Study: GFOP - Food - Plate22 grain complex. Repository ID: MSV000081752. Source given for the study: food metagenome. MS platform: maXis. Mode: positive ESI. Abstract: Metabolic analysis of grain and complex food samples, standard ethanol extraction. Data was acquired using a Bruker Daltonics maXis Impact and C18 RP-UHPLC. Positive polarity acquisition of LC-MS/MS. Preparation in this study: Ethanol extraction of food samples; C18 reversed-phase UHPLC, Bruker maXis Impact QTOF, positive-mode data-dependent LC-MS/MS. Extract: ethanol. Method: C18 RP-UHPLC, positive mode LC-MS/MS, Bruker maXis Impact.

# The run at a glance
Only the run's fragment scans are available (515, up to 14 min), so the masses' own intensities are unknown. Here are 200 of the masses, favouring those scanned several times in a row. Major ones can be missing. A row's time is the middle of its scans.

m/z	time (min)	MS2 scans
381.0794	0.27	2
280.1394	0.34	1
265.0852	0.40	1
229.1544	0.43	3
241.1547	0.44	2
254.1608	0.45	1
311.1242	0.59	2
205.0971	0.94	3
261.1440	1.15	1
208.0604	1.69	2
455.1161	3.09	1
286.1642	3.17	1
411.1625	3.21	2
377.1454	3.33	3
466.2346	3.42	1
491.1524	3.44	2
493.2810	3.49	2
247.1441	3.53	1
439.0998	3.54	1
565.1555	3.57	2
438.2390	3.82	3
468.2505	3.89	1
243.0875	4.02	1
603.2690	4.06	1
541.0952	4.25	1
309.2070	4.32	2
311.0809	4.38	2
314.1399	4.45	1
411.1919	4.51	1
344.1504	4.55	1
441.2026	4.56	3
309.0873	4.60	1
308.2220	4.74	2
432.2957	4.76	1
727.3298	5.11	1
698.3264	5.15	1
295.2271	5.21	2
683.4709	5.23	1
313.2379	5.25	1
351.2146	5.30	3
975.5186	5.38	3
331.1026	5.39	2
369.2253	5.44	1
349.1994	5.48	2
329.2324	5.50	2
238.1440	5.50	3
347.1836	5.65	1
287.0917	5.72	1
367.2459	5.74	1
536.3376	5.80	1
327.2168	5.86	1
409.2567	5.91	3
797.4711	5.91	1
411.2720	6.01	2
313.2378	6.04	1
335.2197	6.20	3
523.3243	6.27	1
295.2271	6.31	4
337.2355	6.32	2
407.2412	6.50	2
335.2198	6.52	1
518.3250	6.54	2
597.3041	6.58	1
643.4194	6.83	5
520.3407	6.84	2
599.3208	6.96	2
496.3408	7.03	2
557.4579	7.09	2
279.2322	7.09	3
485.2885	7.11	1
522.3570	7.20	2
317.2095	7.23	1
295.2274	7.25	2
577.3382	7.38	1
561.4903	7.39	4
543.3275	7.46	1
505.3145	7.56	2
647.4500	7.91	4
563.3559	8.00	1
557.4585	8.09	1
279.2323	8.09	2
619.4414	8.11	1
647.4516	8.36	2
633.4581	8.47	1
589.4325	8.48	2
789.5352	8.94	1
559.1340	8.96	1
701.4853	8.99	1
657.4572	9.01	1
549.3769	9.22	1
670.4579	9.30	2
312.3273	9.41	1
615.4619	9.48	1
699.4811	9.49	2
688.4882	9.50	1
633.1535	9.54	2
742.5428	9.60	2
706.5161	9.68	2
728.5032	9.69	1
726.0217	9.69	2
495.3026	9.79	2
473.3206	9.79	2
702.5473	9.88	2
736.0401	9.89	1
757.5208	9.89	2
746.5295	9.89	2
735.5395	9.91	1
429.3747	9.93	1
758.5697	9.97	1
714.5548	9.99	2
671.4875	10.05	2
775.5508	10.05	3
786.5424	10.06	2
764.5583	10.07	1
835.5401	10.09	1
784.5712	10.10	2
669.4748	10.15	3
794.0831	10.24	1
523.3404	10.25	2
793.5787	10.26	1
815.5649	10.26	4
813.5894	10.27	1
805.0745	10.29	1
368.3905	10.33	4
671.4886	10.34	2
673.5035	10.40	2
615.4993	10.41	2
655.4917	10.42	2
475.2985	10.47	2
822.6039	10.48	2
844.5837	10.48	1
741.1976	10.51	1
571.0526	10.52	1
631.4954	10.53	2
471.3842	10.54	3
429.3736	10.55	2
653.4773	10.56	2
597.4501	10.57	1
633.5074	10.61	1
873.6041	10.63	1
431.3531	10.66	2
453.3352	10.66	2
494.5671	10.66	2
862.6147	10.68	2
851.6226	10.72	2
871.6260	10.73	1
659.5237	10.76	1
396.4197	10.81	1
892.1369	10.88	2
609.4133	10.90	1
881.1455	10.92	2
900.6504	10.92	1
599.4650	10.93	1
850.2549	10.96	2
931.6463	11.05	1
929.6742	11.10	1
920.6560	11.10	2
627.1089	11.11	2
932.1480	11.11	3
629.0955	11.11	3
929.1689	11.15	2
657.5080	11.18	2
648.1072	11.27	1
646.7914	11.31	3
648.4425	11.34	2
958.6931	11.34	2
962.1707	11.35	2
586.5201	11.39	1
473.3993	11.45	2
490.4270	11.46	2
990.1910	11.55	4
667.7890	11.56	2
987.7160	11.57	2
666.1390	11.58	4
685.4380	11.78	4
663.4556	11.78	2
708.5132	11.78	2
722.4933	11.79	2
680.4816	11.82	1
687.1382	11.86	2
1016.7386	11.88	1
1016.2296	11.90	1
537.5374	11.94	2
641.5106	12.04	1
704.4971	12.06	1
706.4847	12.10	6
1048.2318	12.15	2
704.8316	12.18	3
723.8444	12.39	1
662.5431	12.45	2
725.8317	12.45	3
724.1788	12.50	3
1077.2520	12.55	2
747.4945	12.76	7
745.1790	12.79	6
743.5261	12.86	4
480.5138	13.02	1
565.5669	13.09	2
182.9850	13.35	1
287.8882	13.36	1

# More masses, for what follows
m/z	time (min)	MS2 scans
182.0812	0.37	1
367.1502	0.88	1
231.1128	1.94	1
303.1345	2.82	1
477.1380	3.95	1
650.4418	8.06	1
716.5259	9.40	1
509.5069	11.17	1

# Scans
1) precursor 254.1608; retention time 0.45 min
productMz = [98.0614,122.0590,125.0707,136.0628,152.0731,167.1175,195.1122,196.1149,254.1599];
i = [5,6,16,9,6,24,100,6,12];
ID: Tentatively Verpacamide A, NC(N)=NCCCC1NC(=O)C2CCCN2C1=O or a related isomer (C11H19N5O2, [M+H]+). Confidence 0.67.
Peaks:
254.1599 C11H20N5O2+ precursor
195.1122 C10H15N2O2+ (loss of CH5N3)
167.1175 C9H15N2O+ (loss of C2H5N3O)
136.0628 C5H6N5+
125.0707 C6H9N2O+

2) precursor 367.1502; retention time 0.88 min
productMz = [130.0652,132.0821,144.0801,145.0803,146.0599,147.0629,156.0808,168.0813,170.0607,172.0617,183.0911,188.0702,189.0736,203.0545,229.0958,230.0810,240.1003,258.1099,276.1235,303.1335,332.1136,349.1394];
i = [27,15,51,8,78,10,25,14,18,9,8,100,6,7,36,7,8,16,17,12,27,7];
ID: [M+H]+ of C17H22N2O7, probably 1-beta-D-Glucopyranosyl-L-tryptophan, NC(Cc1cn(C2OC(CO)C(O)C(O)C2O)c2ccccc12)C(=O)O. Confidence 0.71. Likely class: Nucleoside and nucleotide analogues.
Chance of each structure for C17H22N2O7 [M+H]+:
0.71 1-beta-D-Glucopyranosyl-L-tryptophan, NC(Cc1cn(C2OC(CO)C(O)C(O)C2O)c2ccccc12)C(=O)O
0.09 Tryptophan 2-C-mannoside, NC(Cc1c(C2OC(CO)C(O)C(O)C2O)[nH]c2ccccc12)C(=O)O
0.20 none of these
Peaks:
349.1394 C17H21N2O6+ (loss of H2O)
332.1136 C17H18NO6+ (loss of H2O + NH3)
303.1335 C16H19N2O4+ (loss of CH2O2 + H2O)
276.1235 C15H18NO4+ (loss of C2H5NO3)
258.1099 C12H18O6+•
230.0810 C13H12NO3+
229.0958 C10H15NO5+•
203.0545 C8H11O6+
188.0702 C11H10NO2+
183.0911 C12H11N2+
170.0607 C11H8NO+
168.0813 C12H10N+
156.0808 C11H10N+
146.0599 C9H8NO+
144.0801 C10H10N+
130.0652 C9H8N+ indolylmethyl (quinolinium)

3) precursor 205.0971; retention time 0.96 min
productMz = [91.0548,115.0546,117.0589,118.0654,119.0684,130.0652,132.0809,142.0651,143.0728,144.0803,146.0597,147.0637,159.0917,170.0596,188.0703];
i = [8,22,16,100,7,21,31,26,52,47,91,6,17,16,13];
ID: Putatively Tryptophan (C11H12N2O2, [M+H]+): NC(Cc1c[nH]c2ccccc12)C(=O)O.
Peaks:
188.0703 C11H10NO2+ (loss of NH3)
170.0596 C11H8NO+ (loss of H2O + NH3)
159.0917 C10H11N2+ tryptophan immonium
146.0597 C9H8NO+ (loss of C2H5NO)
144.0803 C10H10N+ (loss of CH3NO2)
143.0728 C10H9N+•
142.0651 C10H8N+ (loss of CH5NO2)
132.0809 C9H10N+ (*Cc1c[nH]c2ccccc12)
130.0652 C9H8N+ indolylmethyl (quinolinium)
118.0654 C8H8N+ (*c1c[nH]c2ccccc12)
115.0546 C9H7+ (loss of C2H6N2O2)
91.0548 C7H7+

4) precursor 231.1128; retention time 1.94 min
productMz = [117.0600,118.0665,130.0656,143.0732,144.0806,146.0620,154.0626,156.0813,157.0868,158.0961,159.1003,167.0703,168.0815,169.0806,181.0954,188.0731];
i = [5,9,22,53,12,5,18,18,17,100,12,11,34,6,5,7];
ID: Level 2: Tetrahydroharman-3-carboxylic acid | C13H14N2O2 | [M+H]+ | CC1NC(C(=O)O)Cc2c1[nH]c1ccccc21.
Peaks:
168.0815 C12H10N+ (loss of CH5NO2)
158.0961 C11H12N+ (loss of C2H3NO2)
156.0813 C11H10N+ (loss of C2H5NO2)
144.0806 C10H10N+ (loss of C3H5NO2)
143.0732 C10H9N+•
130.0656 C9H8N+ indolylmethyl (quinolinium)

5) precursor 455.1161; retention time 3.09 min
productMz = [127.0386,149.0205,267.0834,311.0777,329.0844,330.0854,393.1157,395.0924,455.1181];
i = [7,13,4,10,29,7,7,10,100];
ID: Neutral formula C18H24O12 ([M+Na]+); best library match Licoagroside B, SMILES Cc1occc(=O)c1OC1OC(COC(=O)CC(C)(O)CC(=O)O)C(O)C(O)C1O. A positional isomer or stereoisomer could give the same spectrum.
Peaks:
455.1181 C18H24NaO12+ precursor
393.1157 C17H22NaO9+ (loss of CH2O3)
329.0844 C12H18NaO9+
311.0777 C14H15O8+
267.0834 C11H16NaO6+
149.0205 C6H6NaO3+
127.0386 C6H7O3+

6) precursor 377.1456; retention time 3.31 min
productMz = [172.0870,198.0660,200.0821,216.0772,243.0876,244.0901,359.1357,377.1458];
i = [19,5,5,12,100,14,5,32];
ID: [M+H]+, C17H20N4O6, Cc1cc2nc3c(=O)[nH]c(=O)nc-3n(CC(O)C(O)C(O)CO)c2cc1C, Riboflavin [level 2].
Peaks:
377.1458 C17H21N4O6+ precursor
359.1357 C17H19N4O5+ (loss of H2O)
200.0821 C11H10N3O+
198.0660 C11H8N3O+
172.0870 C10H10N3+

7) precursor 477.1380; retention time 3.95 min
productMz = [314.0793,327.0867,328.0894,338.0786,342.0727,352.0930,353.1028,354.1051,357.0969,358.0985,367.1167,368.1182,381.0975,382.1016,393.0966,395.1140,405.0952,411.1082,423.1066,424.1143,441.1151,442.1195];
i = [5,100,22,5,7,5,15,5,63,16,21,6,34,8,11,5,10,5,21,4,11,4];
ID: [M+H]+ of C23H24O11; probably COc1cc(-c2cc(=O)c3c(O)c(C4OC(CO)C(O)C(O)C4O)c(OC)cc3o2)ccc1O or a near isomer. Confidence 0.82.
Peaks:
423.1066 C23H19O8+ (loss of 3 H2O)
411.1082 C22H19O8+
395.1140 C22H19O7+
393.0966 C22H17O7+
381.0975 C21H17O7+
367.1167 C21H19O6+
357.0969 C19H17O7+
353.1028 C20H17O6+
327.0867 C18H15O6+

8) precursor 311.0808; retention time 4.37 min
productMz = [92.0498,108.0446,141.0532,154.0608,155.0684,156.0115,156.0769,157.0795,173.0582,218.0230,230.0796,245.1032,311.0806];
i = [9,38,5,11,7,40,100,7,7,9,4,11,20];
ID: [M+H]+ of C12H14N4O4S, probably Sulfadimethoxine, COc1cc(NS(=O)(=O)c2ccc(N)cc2)nc(OC)n1. Confidence 0.79. Likely class: Benzene and substituted derivatives.
Chance of each structure for C12H14N4O4S [M+H]+:
0.79 Sulfadimethoxine, COc1cc(NS(=O)(=O)c2ccc(N)cc2)nc(OC)n1
0.09 sulphamoprine, COc1cc(OC)nc(NS(=O)(=O)c2ccc(N)cc2)n1
0.05 Sulfadoxine, COc1ncnc(NS(=O)(=O)c2ccc(N)cc2)c1OC
0.07 none of these
Peaks:
311.0806 C12H15N4O4S+ precursor
245.1032 C12H13N4O2+ (loss of H2O2S)
218.0230 C6H8N3O4S+ (*S(=O)(=O)Nc1cc(OC)nc(OC)n1)
156.0769 C6H10N3O2+ (*Nc1cc(OC)nc(OC)n1)
156.0115 C6H6NO2S+ (*S(=O)(=O)c1ccc(N)cc1)
154.0608 C6H8N3O2+ (*Nc1cc(OC)nc(OC)n1)
108.0446 C6H6NO+
92.0498 C6H6N+ (*c1ccc(N)cc1)

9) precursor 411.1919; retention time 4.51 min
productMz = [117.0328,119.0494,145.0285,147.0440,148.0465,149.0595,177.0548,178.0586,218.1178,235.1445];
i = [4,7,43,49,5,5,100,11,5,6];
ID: [M+H]+ of C23H26N2O5, probably COc1cc(C=CC(=O)NCCCCNC(=O)C=Cc2ccc(O)cc2)ccc1O. Confidence 0.72.
Chance of each structure for C23H26N2O5 [M+H]+:
0.72 COc1cc(C=CC(=O)NCCCCNC(=O)C=Cc2ccc(O)cc2)ccc1O
0.04 Coumaroyl feruloylputrescine, COc1cc(C=CC(=O)N(CCCCN)C(=O)C=Cc2ccc(O)cc2)ccc1O
0.24 none of these
Peaks:
235.1445 C13H19N2O2+ (*NCCCCNC(=O)C=Cc1ccc(O)cc1)
218.1178 C13H16NO2+ (*CCCCNC(=O)C=Cc1ccc(O)cc1)
177.0548 C10H9O3+ feruloyl acylium
149.0595 C9H9O2+
147.0440 C9H7O2+ coumaroyl acylium
145.0285 C9H5O2+
119.0494 C8H7O+ (*C=Cc1ccc(O)cc1)
117.0328 C8H5O+

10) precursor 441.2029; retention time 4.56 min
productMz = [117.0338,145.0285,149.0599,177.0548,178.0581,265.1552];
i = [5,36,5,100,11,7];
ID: [M+H]+, C24H28N2O6, N(CCCCNC(=O)C=Cc1ccc(O)c(OC)c1)C(=O)C=Cc1ccc(O)c(OC)c1, Diferuloyl putrescine [level 2].
Peaks:
265.1552 C14H21N2O3+ (*NCCCCNC(=O)C=Cc1ccc(O)c(OC)c1)
177.0548 C10H9O3+ feruloyl acylium
149.0599 C9H9O2+ (*C=Cc1ccc(O)c(OC)c1)
145.0285 C9H5O2+
117.0338 C8H5O+

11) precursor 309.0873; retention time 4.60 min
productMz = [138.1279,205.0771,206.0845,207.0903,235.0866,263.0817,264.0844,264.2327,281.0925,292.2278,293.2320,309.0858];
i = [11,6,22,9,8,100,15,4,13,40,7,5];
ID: [M+H]+ of C17H12N2O4; best candidate, uncertain: Flazin, O=C(O)c1cc2c([nH]c3ccccc32)c(-c2ccc(CO)o2)n1. Confidence 0.53.
Chance of each structure for C17H12N2O4 [M+H]+:
0.53 Flazin, O=C(O)c1cc2c([nH]c3ccccc32)c(-c2ccc(CO)o2)n1
0.07 O=C1c2ncccc2-c2[nH]c(=O)c3cc(CO)c(CO)cc3c21
0.04 Chaetominedione, O=c1[nH]c(O)c2cc3ccccc3nc2c1-c1ccc(CO)o1
0.36 none of these
Peaks:
309.0858 C17H13N2O4+ precursor
281.0925 C16H13N2O3+ (loss of CO)
263.0817 C16H11N2O2+ (loss of CH2O2)
235.0866 C15H11N2O+ (loss of C2H2O3)
206.0845 C14H10N2+•
205.0771 C14H9N2+

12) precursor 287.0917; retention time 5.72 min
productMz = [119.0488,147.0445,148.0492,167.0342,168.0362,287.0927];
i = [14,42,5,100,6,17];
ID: [M+H]+, C16H14O5, COc1cc(O)c2c(c1)OC(c1ccc(O)cc1)CC2=O, Sakuranetin [level 2].
Peaks:
287.0927 C16H15O5+ precursor
167.0342 C8H7O4+
147.0445 C9H7O2+
119.0488 C8H7O+

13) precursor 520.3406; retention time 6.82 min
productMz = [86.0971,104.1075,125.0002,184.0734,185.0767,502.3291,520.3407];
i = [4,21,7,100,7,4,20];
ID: Fragments are those of a lysophosphatidylcholine. Mass fits LPC 18:2, C26H50NO7P, as [M+H]+.
Peaks:
520.3407 C26H51NO7P+ precursor
502.3291 C26H49NO6P+ (loss of H2O)
184.0734 C5H15NO4P+
125.0002 C2H6O4P+
104.1075 C5H14NO+
86.0971 C5H12N+

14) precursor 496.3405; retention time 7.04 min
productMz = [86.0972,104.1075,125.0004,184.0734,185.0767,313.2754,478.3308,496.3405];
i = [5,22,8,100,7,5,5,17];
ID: Lipid: LPC 16:0 (C24H50NO7P, [M+H]+).
Peaks:
496.3405 C24H51NO7P+ precursor
478.3308 C24H49NO6P+ (loss of H2O)
313.2754 C19H37O3+
184.0734 C5H15NO4P+
125.0004 C2H6O4P+
104.1075 C5H14NO+
86.0972 C5H12N+

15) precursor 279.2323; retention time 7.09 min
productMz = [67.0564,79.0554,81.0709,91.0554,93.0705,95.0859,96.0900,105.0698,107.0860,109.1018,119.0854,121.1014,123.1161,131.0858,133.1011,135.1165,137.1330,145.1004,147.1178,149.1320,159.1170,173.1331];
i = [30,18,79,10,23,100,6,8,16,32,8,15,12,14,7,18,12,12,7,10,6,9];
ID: Likely the lipid FA 18:3 (C18H30O2, [M+H]+). Confidence 0.82.
Peaks:
149.1320 C11H17+
147.1178 C11H15+
145.1004 C11H13+
137.1330 C10H17+
135.1165 C10H15+
133.1011 C10H13+
131.0858 C10H11+
123.1161 C9H15+
121.1014 C9H13+
119.0854 C9H11+
109.1018 C8H13+
107.0860 C8H11+
105.0698 C8H9+
95.0859 C7H11+
93.0705 C7H9+
81.0709 C6H9+

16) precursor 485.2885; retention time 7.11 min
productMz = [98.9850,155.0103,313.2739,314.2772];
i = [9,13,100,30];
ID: C22H45O9P, seen as [M+H]+: LPG 16:0.
Peaks:
313.2739 C19H37O3+
155.0103 C3H8O5P+

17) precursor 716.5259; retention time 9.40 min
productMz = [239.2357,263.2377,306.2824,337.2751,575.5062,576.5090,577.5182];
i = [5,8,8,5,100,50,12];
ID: Fragments are those of a phosphatidylethanolamine. Mass fits PE 34:2, C39H74NO8P, as [M+H]+.
Peaks:
577.5182 C37H69O4+
576.5090 C37H68O4+•
575.5062 C37H67O4+
337.2751 C21H37O3+
263.2377 C18H31O+

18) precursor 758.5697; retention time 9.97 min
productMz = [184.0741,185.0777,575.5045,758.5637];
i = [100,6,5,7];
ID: Level 3: PC 34:2 | C42H80NO8P | [M+H]+.
Peaks:
758.5637 C42H81NO8P+ precursor
575.5045 C37H67O4+
184.0741 C5H15NO4P+

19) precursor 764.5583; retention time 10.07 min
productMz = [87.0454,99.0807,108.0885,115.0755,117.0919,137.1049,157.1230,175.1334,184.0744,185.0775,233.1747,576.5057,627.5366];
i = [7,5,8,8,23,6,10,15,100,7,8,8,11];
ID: [M+H]+ of PC O-36:6, C44H78NO7P (rule-based lipid annotation).
Peaks:
627.5366 C41H71O4+
233.1747 C12H25O4+
184.0744 C5H15NO4P+
175.1334 C9H19O3+
157.1230 C9H17O2+
117.0919 C6H13O2+
115.0755 C6H11O2+
99.0807 C6H11O+

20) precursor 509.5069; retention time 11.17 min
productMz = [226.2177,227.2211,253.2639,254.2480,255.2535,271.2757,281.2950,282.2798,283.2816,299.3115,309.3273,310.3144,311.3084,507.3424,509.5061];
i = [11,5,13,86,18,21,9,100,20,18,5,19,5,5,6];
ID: Tentatively N-[2-(tetradecanoylamino)ethyl]hexadecanamide, CCCCCCCCCCCCCCCC(=O)NCCNC(=O)CCCCCCCCCCCCC or a related isomer (C32H64N2O2, [M+H]+). Confidence 0.50. Likely class: Fatty Acyls.
Peaks:
509.5061 C32H65N2O2+ precursor
309.3273 C20H41N2+
282.2798 C18H36NO+
281.2950 C18H37N2+
271.2757 C16H35N2O+
254.2480 C16H32NO+
253.2639 C16H33N2+
226.2177 C14H28NO+

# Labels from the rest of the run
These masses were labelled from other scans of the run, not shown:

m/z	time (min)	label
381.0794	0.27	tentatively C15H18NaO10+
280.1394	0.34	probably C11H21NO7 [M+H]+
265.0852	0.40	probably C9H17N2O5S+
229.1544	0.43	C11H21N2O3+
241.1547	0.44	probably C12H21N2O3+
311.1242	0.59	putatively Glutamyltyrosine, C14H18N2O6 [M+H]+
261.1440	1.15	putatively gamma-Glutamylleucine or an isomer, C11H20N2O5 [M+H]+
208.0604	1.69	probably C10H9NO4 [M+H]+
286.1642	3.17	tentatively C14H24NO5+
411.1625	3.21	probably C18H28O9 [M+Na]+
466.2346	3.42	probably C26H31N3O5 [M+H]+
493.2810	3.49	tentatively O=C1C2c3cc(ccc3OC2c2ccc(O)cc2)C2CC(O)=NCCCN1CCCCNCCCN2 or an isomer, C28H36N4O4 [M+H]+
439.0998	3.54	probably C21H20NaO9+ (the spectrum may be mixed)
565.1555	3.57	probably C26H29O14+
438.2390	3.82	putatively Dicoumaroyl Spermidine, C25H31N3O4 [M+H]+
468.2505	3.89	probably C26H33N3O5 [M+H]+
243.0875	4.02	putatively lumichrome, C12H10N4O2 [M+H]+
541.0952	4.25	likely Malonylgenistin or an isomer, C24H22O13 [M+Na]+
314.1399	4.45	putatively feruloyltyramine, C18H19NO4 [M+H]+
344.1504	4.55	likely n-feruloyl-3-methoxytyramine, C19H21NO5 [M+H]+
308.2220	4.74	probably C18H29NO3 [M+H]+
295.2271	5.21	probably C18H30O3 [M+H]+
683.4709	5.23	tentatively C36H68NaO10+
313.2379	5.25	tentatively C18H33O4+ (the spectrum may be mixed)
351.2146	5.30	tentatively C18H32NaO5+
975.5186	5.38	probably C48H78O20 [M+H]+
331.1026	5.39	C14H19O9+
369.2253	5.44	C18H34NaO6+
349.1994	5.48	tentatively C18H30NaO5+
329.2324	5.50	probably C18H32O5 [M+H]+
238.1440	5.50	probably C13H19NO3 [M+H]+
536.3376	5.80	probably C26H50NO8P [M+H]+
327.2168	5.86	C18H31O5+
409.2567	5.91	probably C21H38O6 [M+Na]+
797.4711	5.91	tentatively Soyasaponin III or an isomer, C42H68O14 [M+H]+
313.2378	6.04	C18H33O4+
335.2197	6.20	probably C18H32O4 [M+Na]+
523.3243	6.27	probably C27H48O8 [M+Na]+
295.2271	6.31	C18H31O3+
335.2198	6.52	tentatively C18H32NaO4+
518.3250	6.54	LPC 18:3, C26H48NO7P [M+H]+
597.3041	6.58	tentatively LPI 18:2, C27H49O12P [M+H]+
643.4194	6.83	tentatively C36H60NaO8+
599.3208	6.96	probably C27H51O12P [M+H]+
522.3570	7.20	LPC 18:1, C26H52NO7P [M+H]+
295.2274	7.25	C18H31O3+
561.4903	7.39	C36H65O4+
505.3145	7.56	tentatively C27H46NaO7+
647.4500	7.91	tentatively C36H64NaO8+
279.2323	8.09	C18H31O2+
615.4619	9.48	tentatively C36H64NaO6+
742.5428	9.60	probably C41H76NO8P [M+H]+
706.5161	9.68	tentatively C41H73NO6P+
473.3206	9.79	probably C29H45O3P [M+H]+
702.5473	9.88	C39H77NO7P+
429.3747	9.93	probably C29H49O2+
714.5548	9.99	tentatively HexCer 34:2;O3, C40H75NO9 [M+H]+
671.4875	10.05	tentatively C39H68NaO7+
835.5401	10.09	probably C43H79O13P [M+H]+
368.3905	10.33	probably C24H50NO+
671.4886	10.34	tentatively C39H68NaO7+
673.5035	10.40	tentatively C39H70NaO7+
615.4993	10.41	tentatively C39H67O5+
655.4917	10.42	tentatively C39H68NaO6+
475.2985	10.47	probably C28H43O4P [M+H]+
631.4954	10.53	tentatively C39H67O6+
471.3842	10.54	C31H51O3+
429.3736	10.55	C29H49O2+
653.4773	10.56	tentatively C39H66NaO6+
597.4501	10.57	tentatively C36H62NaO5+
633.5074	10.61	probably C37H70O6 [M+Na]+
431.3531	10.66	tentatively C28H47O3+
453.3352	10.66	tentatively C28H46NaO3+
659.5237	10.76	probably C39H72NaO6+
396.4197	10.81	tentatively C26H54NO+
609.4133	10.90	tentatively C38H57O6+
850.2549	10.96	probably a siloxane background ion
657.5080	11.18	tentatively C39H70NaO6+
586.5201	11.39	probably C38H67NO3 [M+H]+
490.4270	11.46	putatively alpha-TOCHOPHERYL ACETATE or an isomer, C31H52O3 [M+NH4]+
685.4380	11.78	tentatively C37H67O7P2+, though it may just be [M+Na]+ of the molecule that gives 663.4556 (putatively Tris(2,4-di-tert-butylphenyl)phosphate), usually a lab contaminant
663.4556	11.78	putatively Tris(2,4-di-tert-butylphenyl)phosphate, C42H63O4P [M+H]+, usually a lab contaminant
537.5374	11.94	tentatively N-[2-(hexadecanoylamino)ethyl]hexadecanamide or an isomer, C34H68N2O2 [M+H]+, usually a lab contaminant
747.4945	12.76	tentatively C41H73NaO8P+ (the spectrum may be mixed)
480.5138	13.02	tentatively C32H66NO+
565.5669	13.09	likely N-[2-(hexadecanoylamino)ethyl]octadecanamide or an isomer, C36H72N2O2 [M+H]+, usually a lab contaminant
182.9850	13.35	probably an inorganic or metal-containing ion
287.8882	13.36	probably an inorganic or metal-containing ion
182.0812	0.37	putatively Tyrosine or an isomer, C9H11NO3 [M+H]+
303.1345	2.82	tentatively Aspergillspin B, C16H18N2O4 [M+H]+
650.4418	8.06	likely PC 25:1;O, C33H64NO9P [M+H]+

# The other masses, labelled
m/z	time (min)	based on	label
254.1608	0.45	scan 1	tentatively Verpacamide A or an isomer, C11H19N5O2 [M+H]+
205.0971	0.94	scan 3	putatively Tryptophan, C11H12N2O2 [M+H]+
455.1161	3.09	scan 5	putatively Licoagroside B or an isomer, C18H24O12 [M+Na]+
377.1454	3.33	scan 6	putatively Riboflavin, C17H20N4O6 [M+H]+
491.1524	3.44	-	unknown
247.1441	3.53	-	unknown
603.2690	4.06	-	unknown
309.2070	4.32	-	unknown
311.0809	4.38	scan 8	likely Sulfadimethoxine, C12H14N4O4S [M+H]+, often an added standard
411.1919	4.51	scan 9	likely COc1cc(C=CC(=O)NCCCCNC(=O)C=Cc2ccc(O)cc2)ccc1O, C23H26N2O5 [M+H]+
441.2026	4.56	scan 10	putatively Diferuloyl putrescine, C24H28N2O6 [M+H]+
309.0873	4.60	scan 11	tentatively Flazin, C17H12N2O4 [M+H]+
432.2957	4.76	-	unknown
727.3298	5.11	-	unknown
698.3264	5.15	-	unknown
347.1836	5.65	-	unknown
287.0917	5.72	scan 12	putatively Sakuranetin, C16H14O5 [M+H]+
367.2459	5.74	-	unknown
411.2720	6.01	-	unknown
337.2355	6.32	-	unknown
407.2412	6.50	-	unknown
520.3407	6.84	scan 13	LPC 18:2, C26H50NO7P [M+H]+
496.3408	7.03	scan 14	LPC 16:0, C24H50NO7P [M+H]+
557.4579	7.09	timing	probably [2M+H]+ of the molecule that gives 279.2322 (likely FA 18:3)
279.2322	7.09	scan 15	likely FA 18:3, C18H30O2 [M+H]+
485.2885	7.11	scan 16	putatively LPG 16:0, C22H45O9P [M+H]+
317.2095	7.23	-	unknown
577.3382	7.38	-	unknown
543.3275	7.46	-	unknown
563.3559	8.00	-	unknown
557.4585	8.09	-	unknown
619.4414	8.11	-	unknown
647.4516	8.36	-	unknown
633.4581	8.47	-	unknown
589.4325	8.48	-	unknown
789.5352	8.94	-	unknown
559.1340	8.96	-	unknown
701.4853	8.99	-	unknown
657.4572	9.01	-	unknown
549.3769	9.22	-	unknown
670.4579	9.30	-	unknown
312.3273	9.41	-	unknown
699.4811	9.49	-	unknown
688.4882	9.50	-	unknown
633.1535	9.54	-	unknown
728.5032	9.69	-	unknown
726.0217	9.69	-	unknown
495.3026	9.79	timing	probably [M+Na]+ of the molecule that gives 473.3206 (C29H45O3P)
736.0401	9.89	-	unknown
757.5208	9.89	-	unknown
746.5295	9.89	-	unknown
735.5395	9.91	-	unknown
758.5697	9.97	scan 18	PC 34:2, C42H80NO8P [M+H]+
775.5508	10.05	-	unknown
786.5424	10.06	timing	probably [M+Na]+ of the molecule that gives 764.5583 (PC O-36:6)
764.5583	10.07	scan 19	PC O-36:6, C44H78NO7P [M+H]+
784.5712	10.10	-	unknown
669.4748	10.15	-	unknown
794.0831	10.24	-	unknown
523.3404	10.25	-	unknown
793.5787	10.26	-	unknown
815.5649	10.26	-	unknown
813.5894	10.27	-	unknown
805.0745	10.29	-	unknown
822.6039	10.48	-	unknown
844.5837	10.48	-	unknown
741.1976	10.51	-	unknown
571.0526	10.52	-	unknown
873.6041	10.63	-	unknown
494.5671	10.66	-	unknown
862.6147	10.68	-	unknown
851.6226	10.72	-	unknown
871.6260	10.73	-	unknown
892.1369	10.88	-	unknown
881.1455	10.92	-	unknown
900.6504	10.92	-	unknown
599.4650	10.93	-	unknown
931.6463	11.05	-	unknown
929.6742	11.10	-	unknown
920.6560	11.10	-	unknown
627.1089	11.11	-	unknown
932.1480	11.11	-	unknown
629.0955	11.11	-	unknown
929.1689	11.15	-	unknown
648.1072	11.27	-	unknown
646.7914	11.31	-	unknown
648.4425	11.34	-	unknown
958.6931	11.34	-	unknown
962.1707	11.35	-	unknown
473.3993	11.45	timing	probably [M+H]+ of the molecule that gives 490.4270 (putatively alpha-TOCHOPHERYL ACETATE or an isomer)
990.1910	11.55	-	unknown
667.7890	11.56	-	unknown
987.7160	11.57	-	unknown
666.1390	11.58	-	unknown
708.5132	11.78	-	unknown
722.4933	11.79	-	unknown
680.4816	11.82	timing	probably [M+NH4]+ of the molecule that gives 663.4556 (putatively Tris(2,4-di-tert-butylphenyl)phosphate), usually a lab contaminant
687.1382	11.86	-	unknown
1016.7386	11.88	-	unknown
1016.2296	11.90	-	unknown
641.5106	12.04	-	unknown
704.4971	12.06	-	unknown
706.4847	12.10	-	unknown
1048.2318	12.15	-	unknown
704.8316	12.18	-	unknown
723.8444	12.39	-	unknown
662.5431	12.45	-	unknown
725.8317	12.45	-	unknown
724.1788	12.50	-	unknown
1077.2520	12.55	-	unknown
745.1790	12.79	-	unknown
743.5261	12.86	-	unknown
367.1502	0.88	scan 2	likely 1-beta-D-Glucopyranosyl-L-tryptophan, C17H22N2O7 [M+H]+
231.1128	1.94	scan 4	putatively Tetrahydroharman-3-carboxylic acid, C13H14N2O2 [M+H]+
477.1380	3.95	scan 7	likely COc1cc(-c2cc(=O)c3c(O)c(C4OC(CO)C(O)C(O)C4O)c(OC)cc3o2)ccc1O or an isomer, C23H24O11 [M+H]+
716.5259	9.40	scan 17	PE 34:2, C39H74NO8P [M+H]+
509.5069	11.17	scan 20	tentatively N-[2-(tetradecanoylamino)ethyl]hexadecanamide or an isomer, C32H64N2O2 [M+H]+, usually a lab contaminant

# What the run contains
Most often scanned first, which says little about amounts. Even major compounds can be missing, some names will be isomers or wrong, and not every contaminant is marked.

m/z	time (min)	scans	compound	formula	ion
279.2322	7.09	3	likely FA 18:3	C18H30O2	[M+H]+
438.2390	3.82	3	putatively Dicoumaroyl Spermidine	C25H31N3O4	[M+H]+
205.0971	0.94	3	putatively Tryptophan	C11H12N2O2	[M+H]+
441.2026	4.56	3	putatively Diferuloyl putrescine	C24H28N2O6	[M+H]+
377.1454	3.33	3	putatively Riboflavin	C17H20N4O6	[M+H]+
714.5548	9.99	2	tentatively HexCer 34:2;O3	C40H75NO9	[M+H]+
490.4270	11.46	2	putatively alpha-TOCHOPHERYL ACETATE or an isomer	C31H52O3	[M+NH4]+
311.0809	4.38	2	likely Sulfadimethoxine, often an added standard	C12H14N4O4S	[M+H]+
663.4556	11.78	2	putatively Tris(2,4-di-tert-butylphenyl)phosphate, usually a lab contaminant	C42H63O4P	[M+H]+
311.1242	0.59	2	putatively Glutamyltyrosine	C14H18N2O6	[M+H]+
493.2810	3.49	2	tentatively O=C1C2c3cc(ccc3OC2c2ccc(O)cc2)C2CC(O)=NCCCN1CCCCNCCCN2 or an isomer	C28H36N4O4	[M+H]+
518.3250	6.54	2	LPC 18:3	C26H48NO7P	[M+H]+
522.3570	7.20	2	LPC 18:1	C26H52NO7P	[M+H]+
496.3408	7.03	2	LPC 16:0	C24H50NO7P	[M+H]+
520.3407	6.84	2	LPC 18:2	C26H50NO7P	[M+H]+
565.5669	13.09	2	likely N-[2-(hexadecanoylamino)ethyl]octadecanamide or an isomer, usually a lab contaminant	C36H72N2O2	[M+H]+
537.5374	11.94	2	tentatively N-[2-(hexadecanoylamino)ethyl]hexadecanamide or an isomer, usually a lab contaminant	C34H68N2O2	[M+H]+
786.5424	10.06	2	PC O-36:6	C44H78NO7P	probably [M+Na]+
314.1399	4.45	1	putatively feruloyltyramine	C18H19NO4	[M+H]+
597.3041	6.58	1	tentatively LPI 18:2	C27H49O12P	[M+H]+
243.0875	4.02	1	putatively lumichrome	C12H10N4O2	[M+H]+
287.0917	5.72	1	putatively Sakuranetin	C16H14O5	[M+H]+
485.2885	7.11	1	putatively LPG 16:0	C22H45O9P	[M+H]+
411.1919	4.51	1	likely COc1cc(C=CC(=O)NCCCCNC(=O)C=Cc2ccc(O)cc2)ccc1O	C23H26N2O5	[M+H]+
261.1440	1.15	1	putatively gamma-Glutamylleucine or an isomer	C11H20N2O5	[M+H]+
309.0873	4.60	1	tentatively Flazin	C17H12N2O4	[M+H]+
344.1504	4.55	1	likely n-feruloyl-3-methoxytyramine	C19H21NO5	[M+H]+
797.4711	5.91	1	tentatively Soyasaponin III or an isomer	C42H68O14	[M+H]+
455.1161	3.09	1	putatively Licoagroside B or an isomer	C18H24O12	[M+Na]+
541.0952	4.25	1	likely Malonylgenistin or an isomer	C24H22O13	[M+Na]+
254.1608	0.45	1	tentatively Verpacamide A or an isomer	C11H19N5O2	[M+H]+
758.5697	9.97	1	PC 34:2	C42H80NO8P	[M+H]+
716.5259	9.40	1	PE 34:2	C39H74NO8P	[M+H]+
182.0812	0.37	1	putatively Tyrosine or an isomer	C9H11NO3	[M+H]+
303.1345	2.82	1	tentatively Aspergillspin B	C16H18N2O4	[M+H]+
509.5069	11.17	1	tentatively N-[2-(tetradecanoylamino)ethyl]hexadecanamide or an isomer, usually a lab contaminant	C32H64N2O2	[M+H]+
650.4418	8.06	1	likely PC 25:1;O	C33H64NO9P	[M+H]+
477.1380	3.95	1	likely COc1cc(-c2cc(=O)c3c(O)c(C4OC(CO)C(O)C(O)C4O)c(OC)cc3o2)ccc1O or an isomer	C23H24O11	[M+H]+
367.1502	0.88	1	likely 1-beta-D-Glucopyranosyl-L-tryptophan	C17H22N2O7	[M+H]+
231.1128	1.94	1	putatively Tetrahydroharman-3-carboxylic acid	C13H14N2O2	[M+H]+